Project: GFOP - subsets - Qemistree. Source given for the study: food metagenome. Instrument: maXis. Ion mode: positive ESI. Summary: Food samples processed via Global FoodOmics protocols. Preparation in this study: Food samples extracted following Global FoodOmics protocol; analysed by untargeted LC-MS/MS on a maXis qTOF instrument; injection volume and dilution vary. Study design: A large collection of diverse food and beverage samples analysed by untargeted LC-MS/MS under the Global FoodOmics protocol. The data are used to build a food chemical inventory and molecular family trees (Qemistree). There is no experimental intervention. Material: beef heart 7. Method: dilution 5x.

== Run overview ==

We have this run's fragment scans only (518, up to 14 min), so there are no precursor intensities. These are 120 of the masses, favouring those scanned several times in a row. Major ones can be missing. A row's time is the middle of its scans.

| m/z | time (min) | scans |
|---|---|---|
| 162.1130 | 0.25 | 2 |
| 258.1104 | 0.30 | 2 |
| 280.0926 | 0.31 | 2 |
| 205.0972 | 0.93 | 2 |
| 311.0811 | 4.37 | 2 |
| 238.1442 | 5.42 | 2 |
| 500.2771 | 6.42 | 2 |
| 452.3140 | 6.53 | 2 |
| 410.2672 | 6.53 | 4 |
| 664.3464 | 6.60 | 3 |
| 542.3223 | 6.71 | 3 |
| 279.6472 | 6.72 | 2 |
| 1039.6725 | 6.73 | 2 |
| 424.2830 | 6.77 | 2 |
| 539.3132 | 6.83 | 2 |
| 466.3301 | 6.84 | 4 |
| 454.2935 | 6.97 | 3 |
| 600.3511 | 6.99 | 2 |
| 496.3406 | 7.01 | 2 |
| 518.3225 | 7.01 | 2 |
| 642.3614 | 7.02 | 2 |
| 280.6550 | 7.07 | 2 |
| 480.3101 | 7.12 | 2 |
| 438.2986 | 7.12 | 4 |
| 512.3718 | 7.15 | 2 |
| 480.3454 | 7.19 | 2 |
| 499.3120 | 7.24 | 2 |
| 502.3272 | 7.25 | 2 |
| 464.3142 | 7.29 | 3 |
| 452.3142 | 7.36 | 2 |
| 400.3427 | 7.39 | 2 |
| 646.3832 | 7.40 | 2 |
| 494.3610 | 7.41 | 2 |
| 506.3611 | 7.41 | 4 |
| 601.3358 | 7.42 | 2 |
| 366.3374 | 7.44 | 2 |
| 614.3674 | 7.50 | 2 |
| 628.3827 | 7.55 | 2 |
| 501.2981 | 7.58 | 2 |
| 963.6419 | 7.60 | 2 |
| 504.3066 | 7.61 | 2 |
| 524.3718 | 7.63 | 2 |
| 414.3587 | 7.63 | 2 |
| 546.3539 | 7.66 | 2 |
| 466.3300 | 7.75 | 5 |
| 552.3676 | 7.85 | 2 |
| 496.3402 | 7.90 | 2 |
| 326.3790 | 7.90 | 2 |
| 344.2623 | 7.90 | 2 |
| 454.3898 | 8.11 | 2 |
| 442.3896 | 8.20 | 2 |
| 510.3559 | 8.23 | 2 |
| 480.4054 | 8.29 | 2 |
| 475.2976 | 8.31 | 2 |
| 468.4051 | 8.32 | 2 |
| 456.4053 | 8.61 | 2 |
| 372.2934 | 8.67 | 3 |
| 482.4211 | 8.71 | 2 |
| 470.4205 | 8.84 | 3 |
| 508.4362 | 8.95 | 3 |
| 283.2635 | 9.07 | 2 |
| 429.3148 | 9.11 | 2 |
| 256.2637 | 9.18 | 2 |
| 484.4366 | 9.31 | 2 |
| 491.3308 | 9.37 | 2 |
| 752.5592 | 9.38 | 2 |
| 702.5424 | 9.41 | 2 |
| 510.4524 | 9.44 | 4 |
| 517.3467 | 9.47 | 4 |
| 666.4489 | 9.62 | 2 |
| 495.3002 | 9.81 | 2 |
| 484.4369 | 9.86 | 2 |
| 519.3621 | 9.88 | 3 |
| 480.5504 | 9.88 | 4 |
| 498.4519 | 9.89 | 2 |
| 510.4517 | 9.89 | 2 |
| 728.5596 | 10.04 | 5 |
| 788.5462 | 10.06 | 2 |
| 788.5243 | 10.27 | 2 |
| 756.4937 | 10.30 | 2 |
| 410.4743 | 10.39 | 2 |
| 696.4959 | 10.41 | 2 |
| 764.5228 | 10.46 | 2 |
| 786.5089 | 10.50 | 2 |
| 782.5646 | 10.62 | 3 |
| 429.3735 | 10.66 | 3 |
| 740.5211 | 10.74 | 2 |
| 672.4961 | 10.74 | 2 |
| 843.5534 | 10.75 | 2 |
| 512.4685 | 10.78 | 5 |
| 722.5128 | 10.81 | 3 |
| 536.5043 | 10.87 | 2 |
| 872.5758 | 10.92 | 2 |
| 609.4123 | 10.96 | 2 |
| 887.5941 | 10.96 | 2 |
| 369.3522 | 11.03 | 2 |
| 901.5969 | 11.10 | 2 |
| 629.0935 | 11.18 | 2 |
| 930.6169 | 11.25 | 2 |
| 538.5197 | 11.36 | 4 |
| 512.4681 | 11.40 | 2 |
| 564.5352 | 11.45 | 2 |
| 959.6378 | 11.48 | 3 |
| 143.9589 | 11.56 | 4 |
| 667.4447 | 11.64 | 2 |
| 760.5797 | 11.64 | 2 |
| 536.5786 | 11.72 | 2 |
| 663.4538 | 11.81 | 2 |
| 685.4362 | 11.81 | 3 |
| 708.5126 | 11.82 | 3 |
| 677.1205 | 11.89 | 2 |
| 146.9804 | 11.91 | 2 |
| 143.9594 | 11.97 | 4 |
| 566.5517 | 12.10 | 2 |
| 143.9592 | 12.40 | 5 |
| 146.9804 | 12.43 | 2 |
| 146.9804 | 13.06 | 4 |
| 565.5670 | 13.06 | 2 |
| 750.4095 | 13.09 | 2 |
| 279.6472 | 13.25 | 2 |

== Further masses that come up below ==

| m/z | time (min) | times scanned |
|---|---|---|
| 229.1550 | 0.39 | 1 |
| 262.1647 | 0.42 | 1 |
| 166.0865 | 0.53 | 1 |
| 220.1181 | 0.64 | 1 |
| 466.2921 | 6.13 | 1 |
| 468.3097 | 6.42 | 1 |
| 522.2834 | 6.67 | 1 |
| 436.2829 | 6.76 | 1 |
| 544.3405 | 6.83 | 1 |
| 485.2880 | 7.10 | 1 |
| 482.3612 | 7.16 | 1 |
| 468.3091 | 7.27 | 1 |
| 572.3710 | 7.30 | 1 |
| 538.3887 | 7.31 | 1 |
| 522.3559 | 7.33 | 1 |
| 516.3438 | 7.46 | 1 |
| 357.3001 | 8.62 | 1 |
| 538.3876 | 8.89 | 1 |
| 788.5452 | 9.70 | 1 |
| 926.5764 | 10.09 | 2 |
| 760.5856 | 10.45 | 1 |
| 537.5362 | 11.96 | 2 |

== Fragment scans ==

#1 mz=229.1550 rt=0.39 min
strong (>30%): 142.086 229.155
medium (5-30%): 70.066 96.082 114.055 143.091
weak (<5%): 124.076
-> Tentatively Tmap, CC(C(=O)N1CCCC1C(=O)[O-])[N+](C)(C)C (C11H21N2O3, [M]+). Confidence 0.69.
Chance of each structure:
69% Tmap, CC(C(=O)N1CCCC1C(=O)[O-])[N+](C)(C)C as [M]+
3% C[N+](C)(C)CCC(=O)N1CCCC1C(=O)O as [M]+ (in silico)
28% something else
Assigned peaks:
m/z 70.066 C4H8N+
m/z 96.082 C6H10N+
m/z 114.055 C5H8NO2+
m/z 124.076 C7H10NO+
m/z 142.086 C7H12NO2+
m/z 229.155 C11H21N2O3+ (precursor)

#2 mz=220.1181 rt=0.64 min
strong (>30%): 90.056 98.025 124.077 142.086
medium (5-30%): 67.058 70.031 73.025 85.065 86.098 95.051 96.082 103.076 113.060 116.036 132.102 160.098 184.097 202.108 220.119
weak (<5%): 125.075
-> [M+H]+ of C9H17NO5: pantothenic acid, CC(C)(CO)C(O)C(=O)NCCC(=O)O. Confidence 0.95.
Chance of each structure for C9H17NO5 [M+H]+:
95% pantothenic acid, CC(C)(CO)C(O)C(=O)NCCC(=O)O
5% something else
Assigned peaks:
m/z 85.065 C5H9O+
m/z 90.056 C3H8NO2+
m/z 96.082 C6H10N+
m/z 98.025 C4H4NO2+
m/z 103.076 C5H11O2+
m/z 113.060 C6H9O2+
m/z 124.077 C7H10NO+
m/z 132.102 C6H14NO2+
m/z 142.086 C7H12NO2+
m/z 160.098 C7H14NO3+
m/z 184.097 C9H14NO3+
m/z 202.108 C9H16NO4+
m/z 220.119 C9H18NO5+ (precursor)

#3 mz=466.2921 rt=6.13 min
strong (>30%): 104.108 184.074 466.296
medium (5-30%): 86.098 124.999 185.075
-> lysophosphatidylcholine; LPC 14:1; C22H44NO7P; [M+H]+. Double-bond position and branching are not determined.
Assigned peaks:
m/z 104.108 C5H14NO+
m/z 466.296 C22H45NO7P+ (precursor)

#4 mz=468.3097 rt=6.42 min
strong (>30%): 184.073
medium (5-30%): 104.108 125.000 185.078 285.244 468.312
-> LPC 14:0, C22H46NO7P, [M+H]+; lysophosphatidylcholine by its class-specific fragments.
Assigned peaks:
m/z 104.108 C5H14NO+
m/z 125.000 C2H6O4P+
m/z 285.244 C17H33O3+
m/z 468.312 C22H47NO7P+ (precursor)

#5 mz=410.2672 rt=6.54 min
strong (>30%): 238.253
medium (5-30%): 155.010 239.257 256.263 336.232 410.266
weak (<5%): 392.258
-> Lipid LPE O-14:1 (C19H40NO6P, [M+H]+); chains and positions are not fixed. Confidence 0.93.
Assigned peaks:
m/z 238.253 C16H32N+
m/z 336.232 C16H35NO4P+
m/z 392.258 C19H39NO5P+
m/z 410.266 C19H41NO6P+ (precursor)

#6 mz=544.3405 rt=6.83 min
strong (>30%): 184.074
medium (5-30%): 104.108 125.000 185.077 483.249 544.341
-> Probably LPC 20:4, C28H50NO7P, as [M+H]+. Confidence 0.88.
Assigned peaks:
m/z 104.108 C5H14NO+
m/z 125.000 C2H6O4P+
m/z 544.341 C28H51NO7P+ (precursor)

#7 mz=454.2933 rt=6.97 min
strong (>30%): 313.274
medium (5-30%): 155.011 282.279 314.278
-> LPE 16:0, C21H44NO7P, [M+H]+; lysophosphatidylethanolamine by its class-specific fragments.
Assigned peaks:
m/z 155.011 C3H8O5P+
m/z 313.274 C19H37O3+

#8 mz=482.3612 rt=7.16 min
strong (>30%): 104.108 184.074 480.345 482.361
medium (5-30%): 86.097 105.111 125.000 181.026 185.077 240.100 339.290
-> C24H52NO6P, [M+H]+: LPC O-16:0 or an isomer (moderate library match).
Assigned peaks:
m/z 86.097 C5H12N+
m/z 104.108 C5H14NO+
m/z 125.000 C2H6O4P+
m/z 482.361 C24H53NO6P+ (precursor)

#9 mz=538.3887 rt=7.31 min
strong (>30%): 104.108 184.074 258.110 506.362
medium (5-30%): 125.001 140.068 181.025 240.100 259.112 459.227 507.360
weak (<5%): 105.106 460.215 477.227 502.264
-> [M+H]+ of LPC 19:0, C27H56NO7P (rule-based lipid annotation). Branching and the place of the chain on the backbone are not determined.
Assigned peaks:
m/z 104.108 C5H14NO+
m/z 125.001 C2H6O4P+
m/z 240.100 C8H19NO5P+
m/z 506.362 C26H53NO6P+

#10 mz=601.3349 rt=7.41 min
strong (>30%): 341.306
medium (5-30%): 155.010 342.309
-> Probably LPI 18:0, C27H53O12P, as [M+H]+. Confidence 0.78.
Assigned peaks:
m/z 155.010 C3H8O5P+
m/z 341.306 C21H41O3+

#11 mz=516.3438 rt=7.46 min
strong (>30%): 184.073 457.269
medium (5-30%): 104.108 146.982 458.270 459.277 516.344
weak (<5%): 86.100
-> Probably LPC O-17:1, C25H52NO6P, as [M+Na]+. Another ion of the same compound would help confirm this. Confidence 0.88.
Assigned peaks:
m/z 104.108 C5H14NO+
m/z 146.982 C2H5NaO4P+
m/z 457.269 C22H43NaO6P+
m/z 516.344 C25H52NNaO6P+ (precursor)

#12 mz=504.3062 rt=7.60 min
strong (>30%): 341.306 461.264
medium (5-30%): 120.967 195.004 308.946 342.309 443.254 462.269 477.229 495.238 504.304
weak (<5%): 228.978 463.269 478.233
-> Probably LPE 18:0, C23H48NO7P, as [M+Na]+. A better scan would help confirm this. Confidence 0.77.
Assigned peaks:
m/z 195.004 C3H9NaO6P+
m/z 341.306 C21H41O3+
m/z 461.264 C21H43NaO7P+
m/z 504.304 C23H48NNaO7P+ (precursor)

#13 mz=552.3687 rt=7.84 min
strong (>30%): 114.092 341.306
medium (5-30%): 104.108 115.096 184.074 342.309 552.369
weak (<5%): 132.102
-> [M+H]+ of C27H54NO8P; a weak lead is CCCCCCCCCCCCCCCCCC(=O)OCC(O)COP(=O)(O)OCCNC(=O)CCC or something close to it. Confidence 0.64.
Assigned peaks:
m/z 104.108 C5H14NO+
m/z 114.092 C6H12NO+
m/z 132.102 C6H14NO2+
m/z 341.306 C21H41O3+
m/z 552.369 C27H55NO8P+ (precursor)

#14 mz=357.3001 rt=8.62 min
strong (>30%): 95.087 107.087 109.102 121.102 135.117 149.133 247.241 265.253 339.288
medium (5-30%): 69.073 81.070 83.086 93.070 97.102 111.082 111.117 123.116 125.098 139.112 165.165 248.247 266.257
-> C21H40O4, seen as [M+H]+: MG 18:1. The chain is known only by its carbons and double bonds.
Assigned peaks:
m/z 81.070 C6H9+
m/z 83.086 C6H11+
m/z 93.070 C7H9+
m/z 95.087 C7H11+
m/z 97.102 C7H13+
m/z 107.087 C8H11+
m/z 109.102 C8H13+
m/z 111.082 C7H11O+
m/z 111.117 C8H15+
m/z 121.102 C9H13+
m/z 135.117 C10H15+
m/z 139.112 C9H15O+
m/z 149.133 C11H17+
m/z 165.165 C12H21+

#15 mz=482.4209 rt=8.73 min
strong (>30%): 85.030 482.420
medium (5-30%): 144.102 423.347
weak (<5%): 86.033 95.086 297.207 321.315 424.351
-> Fragments are those of a acylcarnitine. Mass fits CAR 22:1, C29H55NO4, as [M+H]+. The chain is known only by its carbons and double bonds.
Assigned peaks:
m/z 85.030 C4H5O2+
m/z 95.086 C7H11+
m/z 144.102 C7H14NO2+
m/z 297.207 C17H29O4+
m/z 482.420 C29H56NO4+ (precursor)

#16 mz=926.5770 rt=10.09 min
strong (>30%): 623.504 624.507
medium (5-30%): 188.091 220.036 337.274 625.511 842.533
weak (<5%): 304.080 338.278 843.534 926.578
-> [M+H]+ of C49H84NO13P; a weak lead is CCC=CCC=CCC=CCC=CCC=CCC=CCCC(=O)OC(COC(=O)CCCCCCCCCCCCCCC)COP(=O)(O)OCCNCC1(O)OCC(O)C(O)C1O or something close to it. Confidence 0.56. Likely class: Glycerophospholipids.
Assigned peaks:
m/z 304.080 C8H19NO9P+
m/z 337.274 C21H37O3+
m/z 623.504 C34H72O7P+
m/z 926.578 C49H85NO13P+ (precursor)

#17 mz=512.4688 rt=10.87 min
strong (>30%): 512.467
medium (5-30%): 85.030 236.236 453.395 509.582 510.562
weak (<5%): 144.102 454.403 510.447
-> Fragments are those of a acylcarnitine. Mass fits CAR 24:0, C31H61NO4, as [M+H]+.
Assigned peaks:
m/z 85.030 C4H5O2+
m/z 453.395 C28H53O4+
m/z 512.467 C31H62NO4+ (precursor)

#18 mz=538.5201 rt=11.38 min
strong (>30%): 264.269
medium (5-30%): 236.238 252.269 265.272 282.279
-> ceramide; Cer 18:1;O2/16:0; C34H67NO3; [M+H]+.
Assigned peaks:
m/z 236.238 C16H30N+
m/z 252.269 C17H34N+
m/z 264.269 C18H34N+
m/z 282.279 C18H36NO+

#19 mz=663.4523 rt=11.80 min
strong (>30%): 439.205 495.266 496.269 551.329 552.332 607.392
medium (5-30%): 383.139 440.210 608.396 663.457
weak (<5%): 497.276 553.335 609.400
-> Neutral formula C42H63O4P ([M+H]+); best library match Tris(2,4-di-tert-butylphenyl)phosphate, SMILES CC(C)(C)c1ccc(OP(=O)(Oc2ccc(C(C)(C)C)cc2C(C)(C)C)Oc2ccc(C(C)(C)C)cc2C(C)(C)C)c(C(C)(C)C)c1. Isomers are not excluded.
Assigned peaks:
m/z 439.205 C26H32O4P+
m/z 551.329 C34H48O4P+
m/z 663.457 C42H64O4P+ (precursor)

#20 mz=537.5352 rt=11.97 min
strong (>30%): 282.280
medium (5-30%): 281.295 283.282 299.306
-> [M+H]+ of C34H68N2O2; a weak lead is N-[2-(hexadecanoylamino)ethyl]hexadecanamide, CCCCCCCCCCCCCCCC(=O)NCCNC(=O)CCCCCCCCCCCCCCC or something close to it. Confidence 0.68.
Assigned peaks:
m/z 282.280 C18H36NO+

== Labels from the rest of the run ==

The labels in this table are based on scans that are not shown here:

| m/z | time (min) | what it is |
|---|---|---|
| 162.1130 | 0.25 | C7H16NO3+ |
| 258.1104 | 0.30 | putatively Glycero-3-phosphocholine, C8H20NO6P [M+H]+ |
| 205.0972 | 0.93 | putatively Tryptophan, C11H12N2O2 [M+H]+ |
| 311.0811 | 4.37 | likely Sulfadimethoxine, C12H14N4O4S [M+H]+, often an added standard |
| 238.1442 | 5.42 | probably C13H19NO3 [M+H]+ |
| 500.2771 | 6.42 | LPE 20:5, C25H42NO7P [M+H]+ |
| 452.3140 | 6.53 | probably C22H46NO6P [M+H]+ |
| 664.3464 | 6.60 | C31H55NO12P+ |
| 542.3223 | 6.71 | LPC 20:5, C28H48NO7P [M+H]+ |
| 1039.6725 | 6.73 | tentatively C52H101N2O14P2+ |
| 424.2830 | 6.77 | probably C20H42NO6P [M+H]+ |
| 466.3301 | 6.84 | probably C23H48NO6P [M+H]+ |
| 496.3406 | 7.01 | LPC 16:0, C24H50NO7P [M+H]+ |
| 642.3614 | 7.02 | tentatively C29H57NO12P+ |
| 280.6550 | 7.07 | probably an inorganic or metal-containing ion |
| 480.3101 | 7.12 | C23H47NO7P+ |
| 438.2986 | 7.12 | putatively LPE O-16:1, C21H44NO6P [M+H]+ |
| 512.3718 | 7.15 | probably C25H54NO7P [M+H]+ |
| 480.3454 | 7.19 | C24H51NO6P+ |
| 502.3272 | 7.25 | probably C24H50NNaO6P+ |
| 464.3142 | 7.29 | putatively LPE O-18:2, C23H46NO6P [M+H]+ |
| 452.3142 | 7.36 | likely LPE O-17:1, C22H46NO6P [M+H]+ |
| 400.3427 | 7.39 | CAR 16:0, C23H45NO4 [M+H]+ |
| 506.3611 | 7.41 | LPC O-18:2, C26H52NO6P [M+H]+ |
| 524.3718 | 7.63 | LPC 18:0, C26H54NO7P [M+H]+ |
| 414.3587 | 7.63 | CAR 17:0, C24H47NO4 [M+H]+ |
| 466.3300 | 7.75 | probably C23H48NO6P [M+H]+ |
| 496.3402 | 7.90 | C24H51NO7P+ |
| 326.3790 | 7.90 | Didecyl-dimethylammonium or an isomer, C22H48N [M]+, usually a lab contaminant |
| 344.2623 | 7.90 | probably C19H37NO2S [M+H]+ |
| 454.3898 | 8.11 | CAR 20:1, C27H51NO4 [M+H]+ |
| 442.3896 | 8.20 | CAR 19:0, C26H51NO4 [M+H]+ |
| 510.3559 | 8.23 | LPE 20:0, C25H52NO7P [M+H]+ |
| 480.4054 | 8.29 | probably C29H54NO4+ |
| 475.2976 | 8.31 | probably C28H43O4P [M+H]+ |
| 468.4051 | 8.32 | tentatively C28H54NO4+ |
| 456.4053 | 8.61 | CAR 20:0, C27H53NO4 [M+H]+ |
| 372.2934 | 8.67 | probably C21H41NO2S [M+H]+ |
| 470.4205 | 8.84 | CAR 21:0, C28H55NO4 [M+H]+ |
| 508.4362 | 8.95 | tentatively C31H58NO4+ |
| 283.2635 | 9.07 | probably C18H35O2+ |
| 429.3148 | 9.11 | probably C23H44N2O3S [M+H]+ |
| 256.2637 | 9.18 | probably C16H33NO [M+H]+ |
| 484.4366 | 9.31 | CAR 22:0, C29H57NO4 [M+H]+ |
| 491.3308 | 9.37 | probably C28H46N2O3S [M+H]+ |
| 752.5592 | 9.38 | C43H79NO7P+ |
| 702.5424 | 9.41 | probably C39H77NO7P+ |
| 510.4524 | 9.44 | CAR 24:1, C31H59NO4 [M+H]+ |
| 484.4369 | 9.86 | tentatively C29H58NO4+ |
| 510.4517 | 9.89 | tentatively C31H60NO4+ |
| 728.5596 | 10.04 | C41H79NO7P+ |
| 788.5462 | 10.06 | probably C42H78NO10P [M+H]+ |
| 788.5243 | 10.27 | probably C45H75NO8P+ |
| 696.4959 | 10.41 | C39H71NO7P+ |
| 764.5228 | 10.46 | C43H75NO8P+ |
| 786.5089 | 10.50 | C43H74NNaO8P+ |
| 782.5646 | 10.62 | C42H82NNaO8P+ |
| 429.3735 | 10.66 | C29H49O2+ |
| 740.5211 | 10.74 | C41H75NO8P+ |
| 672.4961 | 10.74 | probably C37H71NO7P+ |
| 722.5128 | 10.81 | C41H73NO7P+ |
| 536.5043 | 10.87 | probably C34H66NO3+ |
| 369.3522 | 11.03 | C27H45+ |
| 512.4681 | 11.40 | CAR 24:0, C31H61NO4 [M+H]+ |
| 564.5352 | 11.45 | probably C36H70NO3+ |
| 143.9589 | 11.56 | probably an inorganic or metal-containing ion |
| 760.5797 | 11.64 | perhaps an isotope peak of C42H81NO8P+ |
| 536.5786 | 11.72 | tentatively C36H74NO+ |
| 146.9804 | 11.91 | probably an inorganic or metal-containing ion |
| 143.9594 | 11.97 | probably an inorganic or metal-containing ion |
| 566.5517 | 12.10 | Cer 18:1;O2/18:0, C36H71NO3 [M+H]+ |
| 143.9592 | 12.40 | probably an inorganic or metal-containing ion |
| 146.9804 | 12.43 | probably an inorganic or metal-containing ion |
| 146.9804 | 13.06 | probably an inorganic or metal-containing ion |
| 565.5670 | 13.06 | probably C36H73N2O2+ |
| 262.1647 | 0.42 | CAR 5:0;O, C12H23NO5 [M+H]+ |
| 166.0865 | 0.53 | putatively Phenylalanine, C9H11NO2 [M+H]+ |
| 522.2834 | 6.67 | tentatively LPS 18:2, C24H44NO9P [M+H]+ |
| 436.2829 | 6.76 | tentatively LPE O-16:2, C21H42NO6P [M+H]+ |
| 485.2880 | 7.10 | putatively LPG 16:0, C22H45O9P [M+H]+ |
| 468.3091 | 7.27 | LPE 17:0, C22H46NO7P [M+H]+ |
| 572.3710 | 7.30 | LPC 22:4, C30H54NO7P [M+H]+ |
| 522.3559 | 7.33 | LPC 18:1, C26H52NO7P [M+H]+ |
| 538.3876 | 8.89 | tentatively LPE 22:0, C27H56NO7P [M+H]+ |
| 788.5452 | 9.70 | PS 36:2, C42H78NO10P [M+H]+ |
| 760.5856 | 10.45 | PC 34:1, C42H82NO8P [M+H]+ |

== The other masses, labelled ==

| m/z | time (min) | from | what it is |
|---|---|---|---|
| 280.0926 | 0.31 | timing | probably [M+Na]+ of the molecule that gives 258.1104 (putatively Glycero-3-phosphocholine) |
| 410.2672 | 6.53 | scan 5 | LPE O-14:1, C19H40NO6P [M+H]+ |
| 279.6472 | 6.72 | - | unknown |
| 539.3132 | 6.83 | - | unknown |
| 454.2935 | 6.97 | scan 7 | LPE 16:0, C21H44NO7P [M+H]+ |
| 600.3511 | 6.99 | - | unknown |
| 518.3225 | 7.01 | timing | probably [M+Na]+ of the molecule that gives 496.3406 (LPC 16:0) |
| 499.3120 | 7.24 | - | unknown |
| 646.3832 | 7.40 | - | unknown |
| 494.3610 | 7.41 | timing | probably [M+H]+ of the molecule that gives 516.3438 (likely LPC O-17:1) |
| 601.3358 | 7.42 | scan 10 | likely LPI 18:0, C27H53O12P [M+H]+ |
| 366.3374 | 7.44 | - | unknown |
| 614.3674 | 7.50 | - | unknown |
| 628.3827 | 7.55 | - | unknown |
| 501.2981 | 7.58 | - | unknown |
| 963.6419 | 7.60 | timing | probably [2M+H]+ of the molecule that gives 504.3066 (likely LPE 18:0) |
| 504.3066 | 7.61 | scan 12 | likely LPE 18:0, C23H48NO7P [M+Na]+ |
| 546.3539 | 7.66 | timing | probably [M+Na]+ of the molecule that gives 524.3718 (LPC 18:0) |
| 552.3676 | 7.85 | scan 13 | tentatively CCCCCCCCCCCCCCCCCC(=O)OCC(O)COP(=O)(O)OCCNC(=O)CCC or an isomer, C27H54NO8P [M+H]+ |
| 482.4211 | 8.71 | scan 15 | CAR 22:1, C29H55NO4 [M+H]+ |
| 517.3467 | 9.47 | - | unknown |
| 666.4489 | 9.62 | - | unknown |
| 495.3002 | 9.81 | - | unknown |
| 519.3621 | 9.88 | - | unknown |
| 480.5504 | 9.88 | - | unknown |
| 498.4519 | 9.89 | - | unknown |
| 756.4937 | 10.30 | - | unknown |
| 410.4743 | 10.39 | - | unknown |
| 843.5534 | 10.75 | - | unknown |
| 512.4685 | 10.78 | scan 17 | CAR 24:0, C31H61NO4 [M+H]+ |
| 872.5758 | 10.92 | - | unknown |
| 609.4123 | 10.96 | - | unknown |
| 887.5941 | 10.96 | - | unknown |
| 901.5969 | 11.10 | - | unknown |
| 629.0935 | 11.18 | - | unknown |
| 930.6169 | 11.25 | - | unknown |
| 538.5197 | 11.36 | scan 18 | Cer 18:1;O2/16:0, C34H67NO3 [M+H]+ |
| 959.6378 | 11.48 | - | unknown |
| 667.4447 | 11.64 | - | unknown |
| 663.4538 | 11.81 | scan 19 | putatively Tris(2,4-di-tert-butylphenyl)phosphate, C42H63O4P [M+H]+, usually a lab contaminant |
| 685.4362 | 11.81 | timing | probably [M+Na]+ of the molecule that gives 663.4538 (putatively Tris(2,4-di-tert-butylphenyl)phosphate), usually a lab contaminant |
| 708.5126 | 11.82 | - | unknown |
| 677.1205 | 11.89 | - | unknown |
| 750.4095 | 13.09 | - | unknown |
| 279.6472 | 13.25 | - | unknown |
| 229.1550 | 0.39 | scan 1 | tentatively Tmap, C11H21N2O3 [M]+ |
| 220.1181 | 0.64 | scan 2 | pantothenic acid, C9H17NO5 [M+H]+ |
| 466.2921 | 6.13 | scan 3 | LPC 14:1, C22H44NO7P [M+H]+ |
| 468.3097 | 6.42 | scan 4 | LPC 14:0, C22H46NO7P [M+H]+ |
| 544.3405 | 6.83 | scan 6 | likely LPC 20:4, C28H50NO7P [M+H]+ |
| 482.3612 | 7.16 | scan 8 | tentatively LPC O-16:0 or an isomer, C24H52NO6P [M+H]+ |
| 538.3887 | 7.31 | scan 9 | LPC 19:0, C27H56NO7P [M+H]+ |
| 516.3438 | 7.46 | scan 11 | likely LPC O-17:1, C25H52NO6P [M+Na]+ |
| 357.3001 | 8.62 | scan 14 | putatively MG 18:1, C21H40O4 [M+H]+ |
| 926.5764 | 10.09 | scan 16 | tentatively CCC=CCC=CCC=CCC=CCC=CCC=CCCC(=O)OC(COC(=O)CCCCCCCCCCCCCCC)COP(=O)(O)OCCNCC1(O)OCC(O)C(O)C1O or an isomer, C49H84NO13P [M+H]+ |
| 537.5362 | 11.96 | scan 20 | tentatively N-[2-(hexadecanoylamino)ethyl]hexadecanamide or an isomer, C34H68N2O2 [M+H]+, usually a lab contaminant |

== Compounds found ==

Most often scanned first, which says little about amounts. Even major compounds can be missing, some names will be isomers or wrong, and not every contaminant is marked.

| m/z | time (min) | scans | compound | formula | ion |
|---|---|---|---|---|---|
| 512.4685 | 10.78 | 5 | CAR 24:0 | C31H61NO4 | [M+H]+ |
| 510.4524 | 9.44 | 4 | CAR 24:1 | C31H59NO4 | [M+H]+ |
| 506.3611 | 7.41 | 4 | LPC O-18:2 | C26H52NO6P | [M+H]+ |
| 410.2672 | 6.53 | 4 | LPE O-14:1 | C19H40NO6P | [M+H]+ |
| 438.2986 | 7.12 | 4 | putatively LPE O-16:1 | C21H44NO6P | [M+H]+ |
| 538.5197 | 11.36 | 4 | Cer 18:1;O2/16:0 | C34H67NO3 | [M+H]+ |
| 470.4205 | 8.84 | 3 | CAR 21:0 | C28H55NO4 | [M+H]+ |
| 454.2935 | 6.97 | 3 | LPE 16:0 | C21H44NO7P | [M+H]+ |
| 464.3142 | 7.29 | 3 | putatively LPE O-18:2 | C23H46NO6P | [M+H]+ |
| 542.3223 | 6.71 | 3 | LPC 20:5 | C28H48NO7P | [M+H]+ |
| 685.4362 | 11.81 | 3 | putatively Tris(2,4-di-tert-butylphenyl)phosphate, usually a lab contaminant | C42H63O4P | probably [M+Na]+ |
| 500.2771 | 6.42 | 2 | LPE 20:5 | C25H42NO7P | [M+H]+ |
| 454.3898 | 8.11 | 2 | CAR 20:1 | C27H51NO4 | [M+H]+ |
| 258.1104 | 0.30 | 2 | putatively Glycero-3-phosphocholine | C8H20NO6P | [M+H]+ |
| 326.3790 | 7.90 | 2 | Didecyl-dimethylammonium or an isomer, usually a lab contaminant | C22H48N | [M]+ |
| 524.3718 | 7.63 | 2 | LPC 18:0 | C26H54NO7P | [M+H]+ |
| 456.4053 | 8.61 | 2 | CAR 20:0 | C27H53NO4 | [M+H]+ |
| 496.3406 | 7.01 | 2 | LPC 16:0 | C24H50NO7P | [M+H]+ |
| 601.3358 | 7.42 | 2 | likely LPI 18:0 | C27H53O12P | [M+H]+ |
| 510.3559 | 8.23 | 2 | LPE 20:0 | C25H52NO7P | [M+H]+ |
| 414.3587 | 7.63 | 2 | CAR 17:0 | C24H47NO4 | [M+H]+ |
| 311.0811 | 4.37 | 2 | likely Sulfadimethoxine, often an added standard | C12H14N4O4S | [M+H]+ |
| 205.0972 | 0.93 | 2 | putatively Tryptophan | C11H12N2O2 | [M+H]+ |
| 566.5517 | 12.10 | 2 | Cer 18:1;O2/18:0 | C36H71NO3 | [M+H]+ |
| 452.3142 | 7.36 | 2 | likely LPE O-17:1 | C22H46NO6P | [M+H]+ |
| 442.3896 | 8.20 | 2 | CAR 19:0 | C26H51NO4 | [M+H]+ |
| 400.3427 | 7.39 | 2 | CAR 16:0 | C23H45NO4 | [M+H]+ |
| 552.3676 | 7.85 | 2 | tentatively CCCCCCCCCCCCCCCCCC(=O)OCC(O)COP(=O)(O)OCCNC(=O)CCC or an isomer | C27H54NO8P | [M+H]+ |
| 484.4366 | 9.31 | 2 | CAR 22:0 | C29H57NO4 | [M+H]+ |
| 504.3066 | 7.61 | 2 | likely LPE 18:0 | C23H48NO7P | [M+Na]+ |
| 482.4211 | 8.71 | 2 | CAR 22:1 | C29H55NO4 | [M+H]+ |
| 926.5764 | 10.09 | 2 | tentatively CCC=CCC=CCC=CCC=CCC=CCC=CCCC(=O)OC(COC(=O)CCCCCCCCCCCCCCC)COP(=O)(O)OCCNCC1(O)OCC(O)C(O)C1O or an isomer | C49H84NO13P | [M+H]+ |
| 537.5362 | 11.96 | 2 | tentatively N-[2-(hexadecanoylamino)ethyl]hexadecanamide or an isomer, usually a lab contaminant | C34H68N2O2 | [M+H]+ |
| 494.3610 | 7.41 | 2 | likely LPC O-17:1 | C25H52NO6P | probably [M+H]+ |
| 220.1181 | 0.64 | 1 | pantothenic acid | C9H17NO5 | [M+H]+ |
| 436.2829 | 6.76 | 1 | tentatively LPE O-16:2 | C21H42NO6P | [M+H]+ |
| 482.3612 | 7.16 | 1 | tentatively LPC O-16:0 or an isomer | C24H52NO6P | [M+H]+ |
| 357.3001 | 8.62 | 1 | putatively MG 18:1 | C21H40O4 | [M+H]+ |
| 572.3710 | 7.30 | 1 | LPC 22:4 | C30H54NO7P | [M+H]+ |
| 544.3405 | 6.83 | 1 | likely LPC 20:4 | C28H50NO7P | [M+H]+ |
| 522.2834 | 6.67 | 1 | tentatively LPS 18:2 | C24H44NO9P | [M+H]+ |
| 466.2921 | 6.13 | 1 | LPC 14:1 | C22H44NO7P | [M+H]+ |
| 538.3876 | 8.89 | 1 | tentatively LPE 22:0 | C27H56NO7P | [M+H]+ |
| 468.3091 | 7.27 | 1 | LPE 17:0 | C22H46NO7P | [M+H]+ |
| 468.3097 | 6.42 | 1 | LPC 14:0 | C22H46NO7P | [M+H]+ |
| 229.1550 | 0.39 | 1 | tentatively Tmap | C11H21N2O3 | [M]+ |
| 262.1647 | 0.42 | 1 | CAR 5:0;O | C12H23NO5 | [M+H]+ |
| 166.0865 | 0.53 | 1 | putatively Phenylalanine | C9H11NO2 | [M+H]+ |
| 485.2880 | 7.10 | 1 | putatively LPG 16:0 | C22H45O9P | [M+H]+ |
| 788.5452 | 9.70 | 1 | PS 36:2 | C42H78NO10P | [M+H]+ |
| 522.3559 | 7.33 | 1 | LPC 18:1 | C26H52NO7P | [M+H]+ |
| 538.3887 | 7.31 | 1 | LPC 19:0 | C27H56NO7P | [M+H]+ |
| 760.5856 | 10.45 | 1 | PC 34:1 | C42H82NO8P | [M+H]+ |